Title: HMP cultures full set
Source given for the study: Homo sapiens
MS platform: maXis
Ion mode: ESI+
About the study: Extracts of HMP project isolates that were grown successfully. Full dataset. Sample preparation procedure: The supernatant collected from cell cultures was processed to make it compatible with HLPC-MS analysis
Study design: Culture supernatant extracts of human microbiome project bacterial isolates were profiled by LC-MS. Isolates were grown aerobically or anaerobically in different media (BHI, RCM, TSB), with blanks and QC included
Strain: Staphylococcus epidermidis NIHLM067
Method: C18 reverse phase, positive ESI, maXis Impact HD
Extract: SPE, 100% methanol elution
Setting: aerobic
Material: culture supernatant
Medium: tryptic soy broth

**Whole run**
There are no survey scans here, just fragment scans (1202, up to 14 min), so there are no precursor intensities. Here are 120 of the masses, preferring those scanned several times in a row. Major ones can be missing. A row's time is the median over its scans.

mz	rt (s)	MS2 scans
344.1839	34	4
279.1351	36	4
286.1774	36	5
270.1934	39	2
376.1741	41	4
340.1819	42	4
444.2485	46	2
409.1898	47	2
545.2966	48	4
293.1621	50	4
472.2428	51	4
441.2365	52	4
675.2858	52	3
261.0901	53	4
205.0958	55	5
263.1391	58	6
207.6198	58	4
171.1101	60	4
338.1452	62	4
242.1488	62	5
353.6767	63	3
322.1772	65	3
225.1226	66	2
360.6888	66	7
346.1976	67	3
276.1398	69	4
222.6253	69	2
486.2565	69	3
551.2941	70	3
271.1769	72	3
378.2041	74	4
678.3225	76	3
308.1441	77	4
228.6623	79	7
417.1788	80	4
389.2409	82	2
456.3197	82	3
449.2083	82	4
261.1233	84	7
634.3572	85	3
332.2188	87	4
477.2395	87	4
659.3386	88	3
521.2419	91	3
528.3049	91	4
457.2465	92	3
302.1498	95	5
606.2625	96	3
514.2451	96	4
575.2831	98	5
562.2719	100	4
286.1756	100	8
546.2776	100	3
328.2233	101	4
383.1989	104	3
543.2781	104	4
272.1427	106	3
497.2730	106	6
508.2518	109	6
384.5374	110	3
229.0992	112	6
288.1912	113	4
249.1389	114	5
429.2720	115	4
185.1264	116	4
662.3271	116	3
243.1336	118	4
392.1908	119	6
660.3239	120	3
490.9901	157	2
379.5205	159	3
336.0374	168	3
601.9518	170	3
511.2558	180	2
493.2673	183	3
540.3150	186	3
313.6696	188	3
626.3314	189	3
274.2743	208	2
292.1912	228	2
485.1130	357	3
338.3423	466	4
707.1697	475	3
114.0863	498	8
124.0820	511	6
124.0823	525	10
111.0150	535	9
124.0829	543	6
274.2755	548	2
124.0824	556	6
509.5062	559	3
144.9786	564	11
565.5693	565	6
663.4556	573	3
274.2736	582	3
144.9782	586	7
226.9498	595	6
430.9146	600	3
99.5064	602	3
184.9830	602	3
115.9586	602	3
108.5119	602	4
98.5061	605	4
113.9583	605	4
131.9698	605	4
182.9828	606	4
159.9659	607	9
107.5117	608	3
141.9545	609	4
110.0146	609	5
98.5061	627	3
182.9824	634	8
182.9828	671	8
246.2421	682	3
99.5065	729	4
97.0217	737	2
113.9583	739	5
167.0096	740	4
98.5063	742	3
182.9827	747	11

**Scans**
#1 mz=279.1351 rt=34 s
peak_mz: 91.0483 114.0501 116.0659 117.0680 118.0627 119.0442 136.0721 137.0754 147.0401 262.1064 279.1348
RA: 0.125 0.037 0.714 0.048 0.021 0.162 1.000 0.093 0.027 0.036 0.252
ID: Ion C14H19N2O4+, likely [M+H]+ of C14H18N2O4; structure open. This scan alone may not settle the call.
Assigned peaks:
m/z 279.1348 C14H19N2O4+ precursor
m/z 119.0442 C3H7N2O3+
Possible structures for C14H18N2O4 [M+H]+ (probability):
tyrosyl-proline, NC(Cc1ccc(O)cc1)C(=O)N1CCCC1C(=O)O (12%)
not listed (88%)

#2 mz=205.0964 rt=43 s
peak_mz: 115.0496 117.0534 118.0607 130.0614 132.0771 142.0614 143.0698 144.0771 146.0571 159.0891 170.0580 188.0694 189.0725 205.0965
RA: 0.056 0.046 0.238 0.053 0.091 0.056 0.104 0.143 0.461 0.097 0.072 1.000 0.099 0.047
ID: Level 2: Tryptophan | C11H12N2O2 | [M+H]+ | NC(Cc1c[nH]c2ccccc12)C(=O)O Could also be O=C(O)CNCc1c[nH]c2ccccc12. (Organoheterocyclic compounds > Indoles and derivatives).
Assigned peaks:
m/z 205.0965 C11H13N2O2+ precursor
m/z 188.0694 C11H10NO2+
m/z 115.0496 C4H7N2O2+

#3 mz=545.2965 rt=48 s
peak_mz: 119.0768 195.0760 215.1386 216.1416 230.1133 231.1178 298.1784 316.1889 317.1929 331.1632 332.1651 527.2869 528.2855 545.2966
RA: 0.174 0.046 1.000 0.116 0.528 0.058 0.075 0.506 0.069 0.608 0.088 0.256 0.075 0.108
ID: Ion C23H41N6O9+, likely [M+H]+ of C23H40N6O9; structure open. Class: Carboxylic acids and derivatives.
Assigned peaks:
m/z 545.2966 C23H41N6O9+ precursor
m/z 331.1632 C15H25NO7+•
m/z 316.1889 C19H26NO3+
m/z 298.1784 C19H24NO2+
m/z 230.1133 C9H16N3O4+
m/z 215.1386 C10H19N2O3+
m/z 195.0760 C9H11N2O3+
Possible structures for C23H40N6O9 [M+H]+ (probability):
CC(C)C(NC(=O)C1CCCN1C(=O)C(NC(=O)C(CCC(N)=O)NC(=O)C(N)C(C)O)C(C)O)C(=O)O (in silico) (22%)
not listed (78%)

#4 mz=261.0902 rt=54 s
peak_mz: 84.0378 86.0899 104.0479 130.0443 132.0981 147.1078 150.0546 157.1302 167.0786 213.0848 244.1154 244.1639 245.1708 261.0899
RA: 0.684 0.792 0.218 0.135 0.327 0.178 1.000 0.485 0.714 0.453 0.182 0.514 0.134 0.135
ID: Tentatively PyroGlu-Met, CSCCC(NC(=O)C1CCC(=O)N1)C(=O)O or a related isomer (C10H16N2O4S, [M+H]+). Some main peaks are unassigned, so the spectrum may be mixed.

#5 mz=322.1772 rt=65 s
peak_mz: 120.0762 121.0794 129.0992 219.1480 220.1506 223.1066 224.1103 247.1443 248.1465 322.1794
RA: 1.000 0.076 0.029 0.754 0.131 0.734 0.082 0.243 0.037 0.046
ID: [M+H]+ of C16H23N3O4; probably Val-Phe-Gly, CC(C)C(N)C(=O)NC(Cc1ccccc1)C(=O)NCC(=O)O or a near isomer. Class: Polypeptides.
Assigned peaks:
m/z 247.1443 C14H19N2O2+
m/z 223.1066 C11H15N2O3+
m/z 219.1480 C13H19N2O+
m/z 120.0762 C3H10N3O2+

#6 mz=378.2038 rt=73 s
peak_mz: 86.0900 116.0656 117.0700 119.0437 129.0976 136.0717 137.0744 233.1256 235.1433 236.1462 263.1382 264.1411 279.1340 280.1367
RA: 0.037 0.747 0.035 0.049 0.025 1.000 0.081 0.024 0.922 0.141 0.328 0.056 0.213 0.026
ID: Ion C19H28N3O5+, likely [M+H]+ of C19H27N3O5; structure open. Class: Carboxylic acids and derivatives.
Assigned peaks:
m/z 279.1340 C14H19N2O4+
m/z 263.1382 C14H19N2O3+
m/z 235.1433 C13H19N2O2+
m/z 136.0717 C3H10N3O3+
m/z 119.0437 C3H7N2O3+
Possible structures for C19H27N3O5 [M+H]+ (probability):
Tyr-Val-Pro, CC(C)C(NC(=O)C(N)Cc1ccc(O)cc1)C(=O)N1CCCC1C(=O)O (15%)
Val-Tyr-Pro, CC(C)C(N)C(=O)NC(Cc1ccc(O)cc1)C(=O)N1CCCC1C(=O)O (7%)
not listed (78%)

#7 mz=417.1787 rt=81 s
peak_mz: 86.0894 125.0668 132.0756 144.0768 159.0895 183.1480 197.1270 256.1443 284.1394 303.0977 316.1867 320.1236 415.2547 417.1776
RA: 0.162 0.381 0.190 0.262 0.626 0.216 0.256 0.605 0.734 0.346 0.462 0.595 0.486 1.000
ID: [M+H]+ of C20H24N4O6; probably O=C(O)CC(NC(=O)C(Cc1c[nH]c2ccccc12)NC(=O)C1CCCN1)C(=O)O or a near isomer.
Assigned peaks:
m/z 417.1776 C20H25N4O6+ precursor
m/z 320.1236 C15H18N3O5+
m/z 316.1867 C17H24N4O2+•
m/z 303.0977 C15H15N2O5+
m/z 284.1394 C16H18N3O2+
m/z 256.1443 C15H18N3O+
m/z 197.1270 C10H17N2O2+
m/z 183.1480 C10H19N2O+
m/z 144.0768 C5H10N3O2+
m/z 132.0756 C4H10N3O2+

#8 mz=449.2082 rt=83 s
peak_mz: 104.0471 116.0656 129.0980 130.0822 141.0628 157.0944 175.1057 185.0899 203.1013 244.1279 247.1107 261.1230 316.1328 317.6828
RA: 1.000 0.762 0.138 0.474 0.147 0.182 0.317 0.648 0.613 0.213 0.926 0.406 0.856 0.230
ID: [M+H]+ of C18H32N4O7S; probably CSCCC(NC(=O)C(NC(=O)C(N)C(C)O)C(C)O)C(=O)N1CCCC1C(=O)O or a near isomer. Class: Carboxylic acids and derivatives.
Assigned peaks:
m/z 316.1328 C13H22N3O4S+
m/z 247.1107 C10H19N2O3S+
m/z 244.1279 C10H18N3O4+
m/z 203.1013 C8H15N2O4+

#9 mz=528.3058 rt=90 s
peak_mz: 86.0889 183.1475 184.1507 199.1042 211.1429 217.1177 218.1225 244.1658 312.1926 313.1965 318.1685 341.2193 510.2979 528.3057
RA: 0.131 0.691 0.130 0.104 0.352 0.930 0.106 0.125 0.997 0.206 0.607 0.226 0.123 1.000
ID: Ion C24H42N5O8+, likely [M+H]+ of C24H41N5O8; structure open. Class: Polypeptides.
Assigned peaks:
m/z 528.3057 C24H42N5O8+ precursor
m/z 318.1685 C18H24NO4+
m/z 244.1658 C11H22N3O3+
m/z 217.1177 C9H17N2O4+
m/z 211.1429 C11H19N2O2+
m/z 199.1042 C4H15N4O5+
Possible structures for C24H41N5O8 [M+H]+ (probability):
CCC(C)C(NC(=O)C1CCCN1)C(=O)NC(C(=O)N1CCCC1C(=O)NC(C(=O)O)C(C)O)C(C)O (in silico) (8%)
CC(C)CC(NC(=O)C1CCCN1)C(=O)NC(C(=O)N1CCCC1C(=O)NC(C(=O)O)C(C)O)C(C)O (in silico) (5%)
not listed (87%)

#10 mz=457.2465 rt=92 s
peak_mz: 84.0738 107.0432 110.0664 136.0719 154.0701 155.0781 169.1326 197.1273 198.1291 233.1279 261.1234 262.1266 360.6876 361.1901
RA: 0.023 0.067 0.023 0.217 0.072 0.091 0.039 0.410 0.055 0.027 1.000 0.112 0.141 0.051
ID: Tentatively Mabetailiamide, CC(C)C1NC(=O)C2CCCN2C(=O)C(Cc2ccc(O)cc2)NC(=O)C2CCCN2C1=O or a related isomer (C24H32N4O5, [M+H]+). Class: Carboxylic acids and derivatives.
Assigned peaks:
m/z 361.1901 C23H25N2O2+
m/z 261.1234 C14H17N2O3+
m/z 197.1273 C10H17N2O2+
m/z 154.0701 C4H12NO5+
m/z 136.0719 C3H10N3O3+

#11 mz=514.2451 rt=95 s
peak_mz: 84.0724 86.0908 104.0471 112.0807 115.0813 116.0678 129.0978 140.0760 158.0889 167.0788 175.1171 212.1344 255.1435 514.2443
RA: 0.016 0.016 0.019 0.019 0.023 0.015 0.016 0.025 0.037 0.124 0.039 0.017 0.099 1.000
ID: Ion C21H36N7O6S+, likely [M+H]+ of C21H35N7O6S; structure open. This scan alone may not settle the call.
Assigned peaks:
m/z 514.2443 C21H36N7O6S+ precursor
m/z 255.1435 C11H19N4O3+
m/z 212.1344 C5H18N5O4+

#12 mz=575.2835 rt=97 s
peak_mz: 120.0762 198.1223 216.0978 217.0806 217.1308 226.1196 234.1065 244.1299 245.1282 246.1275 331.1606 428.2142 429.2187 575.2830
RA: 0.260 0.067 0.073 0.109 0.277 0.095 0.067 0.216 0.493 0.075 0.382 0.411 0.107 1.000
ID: [M+H]+ of C27H38N6O8; probably NC(=O)CCC(NC(=O)C1CCCN1C(=O)C1CCCN1C(=O)C(N)Cc1ccccc1)C(=O)NC(CO)C(=O)O or a near isomer. Class: Polypeptides.
Assigned peaks:
m/z 575.2830 C27H39N6O8+ precursor
m/z 331.1606 C13H23N4O6+
m/z 246.1275 C18H16N+
m/z 245.1282 C14H17N2O2+
m/z 217.0806 C8H13N2O5+
m/z 216.0978 C8H14N3O4+
m/z 198.1223 C9H16N3O2+
m/z 120.0762 C3H10N3O2+

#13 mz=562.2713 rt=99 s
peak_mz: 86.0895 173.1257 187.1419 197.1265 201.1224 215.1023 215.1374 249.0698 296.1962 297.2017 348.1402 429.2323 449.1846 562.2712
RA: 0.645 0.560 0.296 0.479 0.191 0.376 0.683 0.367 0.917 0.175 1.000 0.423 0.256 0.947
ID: Ion C23H40N5O11+, likely [M+H]+ of C23H39N5O11; structure open. Class: Carboxylic acids and derivatives.
Assigned peaks:
m/z 562.2712 C23H40N5O11+ precursor
m/z 449.1846 C17H29N4O10+
m/z 348.1402 C13H22N3O8+
m/z 296.1962 C15H26N3O3+
m/z 215.1374 C10H19N2O3+
m/z 215.1023 C9H15N2O4+
m/z 201.1224 C9H17N2O3+

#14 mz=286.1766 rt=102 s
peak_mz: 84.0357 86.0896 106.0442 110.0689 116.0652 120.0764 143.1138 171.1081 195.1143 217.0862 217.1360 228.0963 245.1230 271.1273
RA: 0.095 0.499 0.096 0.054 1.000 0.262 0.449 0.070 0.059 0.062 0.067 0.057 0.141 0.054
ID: Ion C13H24N3O4+, likely [M+H]+ of C13H23N3O4; structure open. Some main peaks are unassigned, so the spectrum may be mixed.

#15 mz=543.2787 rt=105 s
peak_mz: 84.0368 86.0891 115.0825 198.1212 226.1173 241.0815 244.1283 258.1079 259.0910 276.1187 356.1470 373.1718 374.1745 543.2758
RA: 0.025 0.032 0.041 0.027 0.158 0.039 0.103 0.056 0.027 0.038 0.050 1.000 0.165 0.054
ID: Ion C23H39N6O9+, likely [M+H]+ of C23H38N6O9; structure open.
Assigned peaks:
m/z 543.2758 C23H39N6O9+ precursor
m/z 258.1079 C10H16N3O5+
m/z 244.1283 C10H18N3O4+
m/z 226.1173 C10H16N3O3+
Possible structures for C23H38N6O9 [M+H]+ (probability):
CCC(C)C(NC(=O)CN)C(=O)N1CCCC1C(=O)NC(CCC(N)=O)C(=O)NC(CCC(=O)O)C(=O)O (in silico) (12%)
CC(C)CC(NC(=O)CN)C(=O)N1CCCC1C(=O)NC(CCC(N)=O)C(=O)NC(CCC(=O)O)C(=O)O (in silico) (9%)
not listed (79%)

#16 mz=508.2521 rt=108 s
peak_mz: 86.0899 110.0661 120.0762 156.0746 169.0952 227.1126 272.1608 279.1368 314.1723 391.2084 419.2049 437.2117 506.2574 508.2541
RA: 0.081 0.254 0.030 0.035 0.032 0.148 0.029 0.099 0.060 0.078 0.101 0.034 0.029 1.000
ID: Ion C22H34N7O7+, likely [M+H]+ of C22H33N7O7; structure open. This scan alone may not settle the call.
Assigned peaks:
m/z 508.2541 C22H34N7O7+ precursor
m/z 437.2117 C19H29N6O6+
m/z 391.2084 C18H27N6O4+
m/z 169.0952 C6H11N5O+•
m/z 120.0762 C3H10N3O2+
Possible structures for C22H33N7O7 [M+H]+ (probability):
CCC(C)C(NC(=O)CNC(=O)C1CCC(=O)N1)C(=O)NC(Cc1cnc[nH]1)C(=O)NC(C)C(=O)O (in silico) (17%)
not listed (83%)

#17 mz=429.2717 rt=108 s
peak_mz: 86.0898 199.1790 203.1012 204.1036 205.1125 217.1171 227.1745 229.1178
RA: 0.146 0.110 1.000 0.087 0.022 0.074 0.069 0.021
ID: Ion C20H37N4O6+, likely [M+H]+ of C20H36N4O6; structure open. Class: Polypeptides.
Assigned peaks:
m/z 227.1745 C12H23N2O2+
m/z 217.1171 C9H17N2O4+
m/z 203.1012 C8H15N2O4+
m/z 199.1790 C11H23N2O+
Possible structures for C20H36N4O6 [M+H]+ (probability):
CCC(C)C(NC(=O)C(N)CC(C)C)C(=O)N1CCCC1C(=O)NC(CO)C(=O)O (in silico) (4%)
CCC(C)C(N)C(=O)NC(C(=O)N1CCCC1C(=O)NC(CO)C(=O)O)C(C)CC (in silico) (3%)
CCC(C)C(N)C(=O)NC(CC(C)C)C(=O)N1CCCC1C(=O)NC(CO)C(=O)O (in silico) (3%)
not listed (90%)

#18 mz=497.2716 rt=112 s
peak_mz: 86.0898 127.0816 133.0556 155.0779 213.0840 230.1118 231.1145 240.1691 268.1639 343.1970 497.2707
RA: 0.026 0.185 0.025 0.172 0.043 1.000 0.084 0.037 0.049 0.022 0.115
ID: Tentatively CCC(C)C(NC(=O)C1CCCN1C(=O)CN)C(=O)N1CCCC1C(=O)NC(CC(N)=O)C(=O)O or a related isomer (C22H36N6O7, [M+H]+). Class: Polypeptides.
Assigned peaks:
m/z 497.2707 C22H37N6O7+ precursor
m/z 268.1639 C13H22N3O3+
m/z 230.1118 C9H16N3O4+

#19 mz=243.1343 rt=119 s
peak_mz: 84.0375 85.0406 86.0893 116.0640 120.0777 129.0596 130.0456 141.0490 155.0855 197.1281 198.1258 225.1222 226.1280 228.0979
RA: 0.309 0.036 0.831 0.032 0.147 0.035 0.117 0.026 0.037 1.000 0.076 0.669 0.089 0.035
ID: Ion C11H19N2O4+, likely [M+H]+ of C11H18N2O4; structure open.
Assigned peaks:
m/z 225.1222 C11H17N2O3+
m/z 197.1281 C10H17N2O2+

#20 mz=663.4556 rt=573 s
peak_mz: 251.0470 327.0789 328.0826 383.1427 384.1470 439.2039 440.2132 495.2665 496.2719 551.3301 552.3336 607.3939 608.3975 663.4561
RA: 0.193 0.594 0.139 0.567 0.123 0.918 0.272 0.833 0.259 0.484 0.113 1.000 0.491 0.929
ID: Level 2: Tris(2,4-di-tert-butylphenyl)phosphate | C42H63O4P | [M+H]+ | CC(C)(C)c1cc(C(C)(C)C)ccc1OP(=O)(Oc1ccc(C(C)(C)C)cc1C(C)(C)C)Oc1ccc(C(C)(C)C)cc1C(C)(C)C No standard was run, so an isomer is possible. Compound class: Organic acids and derivatives > Organic phosphoric acids and derivatives.
Assigned peaks:
m/z 607.3939 C38H56O4P+
m/z 551.3301 C34H48O4P+
m/z 495.2665 C30H40O4P+
m/z 440.2132 C26H33O4P+•
m/z 439.2039 C26H32O4P+

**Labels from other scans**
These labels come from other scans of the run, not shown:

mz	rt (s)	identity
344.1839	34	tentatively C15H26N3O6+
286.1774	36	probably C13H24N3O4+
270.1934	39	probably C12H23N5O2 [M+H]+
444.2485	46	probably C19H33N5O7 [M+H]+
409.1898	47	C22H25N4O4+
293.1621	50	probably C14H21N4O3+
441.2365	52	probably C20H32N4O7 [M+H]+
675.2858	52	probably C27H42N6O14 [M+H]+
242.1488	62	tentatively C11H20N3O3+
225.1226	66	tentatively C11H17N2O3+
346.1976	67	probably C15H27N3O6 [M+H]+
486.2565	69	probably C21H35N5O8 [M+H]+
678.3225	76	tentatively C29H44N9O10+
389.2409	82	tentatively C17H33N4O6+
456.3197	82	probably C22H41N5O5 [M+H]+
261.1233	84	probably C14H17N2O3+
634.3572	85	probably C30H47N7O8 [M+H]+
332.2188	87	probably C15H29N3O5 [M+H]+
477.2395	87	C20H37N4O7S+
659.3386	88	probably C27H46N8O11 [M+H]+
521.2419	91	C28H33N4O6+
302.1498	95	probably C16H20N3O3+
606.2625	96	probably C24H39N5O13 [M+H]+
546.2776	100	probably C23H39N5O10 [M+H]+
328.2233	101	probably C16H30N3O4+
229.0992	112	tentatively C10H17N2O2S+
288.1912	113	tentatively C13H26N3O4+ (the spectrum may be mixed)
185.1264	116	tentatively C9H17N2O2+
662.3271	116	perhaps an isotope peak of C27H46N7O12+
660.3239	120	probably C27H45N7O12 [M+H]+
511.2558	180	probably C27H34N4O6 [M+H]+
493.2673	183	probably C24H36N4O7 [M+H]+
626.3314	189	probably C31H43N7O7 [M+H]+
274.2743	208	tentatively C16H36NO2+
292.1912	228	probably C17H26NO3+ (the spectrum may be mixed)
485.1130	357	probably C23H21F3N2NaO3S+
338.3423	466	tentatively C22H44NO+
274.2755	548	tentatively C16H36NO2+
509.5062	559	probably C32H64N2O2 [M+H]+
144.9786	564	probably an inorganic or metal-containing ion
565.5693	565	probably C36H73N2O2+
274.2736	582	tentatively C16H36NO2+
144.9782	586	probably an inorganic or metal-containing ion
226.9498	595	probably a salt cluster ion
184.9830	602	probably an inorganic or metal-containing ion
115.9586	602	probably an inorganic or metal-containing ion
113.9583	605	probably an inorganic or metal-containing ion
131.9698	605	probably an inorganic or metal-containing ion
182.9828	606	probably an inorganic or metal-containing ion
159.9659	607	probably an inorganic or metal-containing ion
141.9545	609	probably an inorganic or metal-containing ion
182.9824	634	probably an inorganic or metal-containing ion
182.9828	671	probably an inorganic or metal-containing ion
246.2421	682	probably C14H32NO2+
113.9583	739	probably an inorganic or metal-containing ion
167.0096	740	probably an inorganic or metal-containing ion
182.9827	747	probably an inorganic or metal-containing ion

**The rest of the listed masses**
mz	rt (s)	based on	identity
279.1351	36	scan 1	probably C14H18N2O4 [M+H]+
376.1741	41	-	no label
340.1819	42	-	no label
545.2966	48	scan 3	probably C23H40N6O9 [M+H]+
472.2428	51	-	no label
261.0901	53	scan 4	tentatively PyroGlu-Met or an isomer, C10H16N2O4S [M+H]+ (the spectrum may be mixed)
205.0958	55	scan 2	putatively Tryptophan or an isomer, C11H12N2O2 [M+H]+
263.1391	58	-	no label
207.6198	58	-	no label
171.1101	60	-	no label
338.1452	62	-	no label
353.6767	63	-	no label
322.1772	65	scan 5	likely Val-Phe-Gly or an isomer, C16H23N3O4 [M+H]+
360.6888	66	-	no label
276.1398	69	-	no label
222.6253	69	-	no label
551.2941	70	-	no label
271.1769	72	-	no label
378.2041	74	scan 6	probably C19H27N3O5 [M+H]+
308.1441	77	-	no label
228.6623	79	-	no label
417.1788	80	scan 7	likely O=C(O)CC(NC(=O)C(Cc1c[nH]c2ccccc12)NC(=O)C1CCCN1)C(=O)O or an isomer, C20H24N4O6 [M+H]+
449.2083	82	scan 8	likely CSCCC(NC(=O)C(NC(=O)C(N)C(C)O)C(C)O)C(=O)N1CCCC1C(=O)O or an isomer, C18H32N4O7S [M+H]+
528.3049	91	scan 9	probably C24H41N5O8 [M+H]+
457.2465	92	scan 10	tentatively Mabetailiamide or an isomer, C24H32N4O5 [M+H]+
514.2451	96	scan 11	probably C21H35N7O6S [M+H]+
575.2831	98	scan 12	likely NC(=O)CCC(NC(=O)C1CCCN1C(=O)C1CCCN1C(=O)C(N)Cc1ccccc1)C(=O)NC(CO)C(=O)O or an isomer, C27H38N6O8 [M+H]+
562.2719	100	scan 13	probably C23H39N5O11 [M+H]+
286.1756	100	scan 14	probably C13H23N3O4 [M+H]+ (the spectrum may be mixed)
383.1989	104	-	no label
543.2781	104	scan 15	probably C23H38N6O9 [M+H]+
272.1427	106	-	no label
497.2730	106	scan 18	tentatively CCC(C)C(NC(=O)C1CCCN1C(=O)CN)C(=O)N1CCCC1C(=O)NC(CC(N)=O)C(=O)O or an isomer, C22H36N6O7 [M+H]+
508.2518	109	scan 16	probably C22H33N7O7 [M+H]+
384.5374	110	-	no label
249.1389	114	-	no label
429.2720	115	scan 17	probably C20H36N4O6 [M+H]+
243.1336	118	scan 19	probably C11H18N2O4 [M+H]+
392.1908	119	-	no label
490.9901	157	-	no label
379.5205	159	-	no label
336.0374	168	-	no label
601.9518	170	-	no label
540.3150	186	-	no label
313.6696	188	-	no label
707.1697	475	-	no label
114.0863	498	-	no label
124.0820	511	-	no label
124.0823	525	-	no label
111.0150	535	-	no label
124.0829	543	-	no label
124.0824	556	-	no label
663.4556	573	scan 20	putatively Tris(2,4-di-tert-butylphenyl)phosphate, C42H63O4P [M+H]+, usually a lab contaminant
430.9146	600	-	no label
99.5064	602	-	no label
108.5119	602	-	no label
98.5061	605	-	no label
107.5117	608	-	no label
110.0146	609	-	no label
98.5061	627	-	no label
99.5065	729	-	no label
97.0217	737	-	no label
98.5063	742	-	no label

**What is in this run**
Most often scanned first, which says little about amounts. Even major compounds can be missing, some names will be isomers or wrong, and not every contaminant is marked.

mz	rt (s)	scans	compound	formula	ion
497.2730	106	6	tentatively CCC(C)C(NC(=O)C1CCCN1C(=O)CN)C(=O)N1CCCC1C(=O)NC(CC(N)=O)C(=O)O or an isomer	C22H36N6O7	[M+H]+
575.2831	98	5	likely NC(=O)CCC(NC(=O)C1CCCN1C(=O)C1CCCN1C(=O)C(N)Cc1ccccc1)C(=O)NC(CO)C(=O)O or an isomer	C27H38N6O8	[M+H]+
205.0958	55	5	putatively Tryptophan or an isomer	C11H12N2O2	[M+H]+
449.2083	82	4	likely CSCCC(NC(=O)C(NC(=O)C(N)C(C)O)C(C)O)C(=O)N1CCCC1C(=O)O or an isomer	C18H32N4O7S	[M+H]+
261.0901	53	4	tentatively PyroGlu-Met or an isomer (the spectrum may be mixed)	C10H16N2O4S	[M+H]+
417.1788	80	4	likely O=C(O)CC(NC(=O)C(Cc1c[nH]c2ccccc12)NC(=O)C1CCCN1)C(=O)O or an isomer	C20H24N4O6	[M+H]+
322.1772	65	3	likely Val-Phe-Gly or an isomer	C16H23N3O4	[M+H]+
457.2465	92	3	tentatively Mabetailiamide or an isomer	C24H32N4O5	[M+H]+
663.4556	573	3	putatively Tris(2,4-di-tert-butylphenyl)phosphate, usually a lab contaminant	C42H63O4P	[M+H]+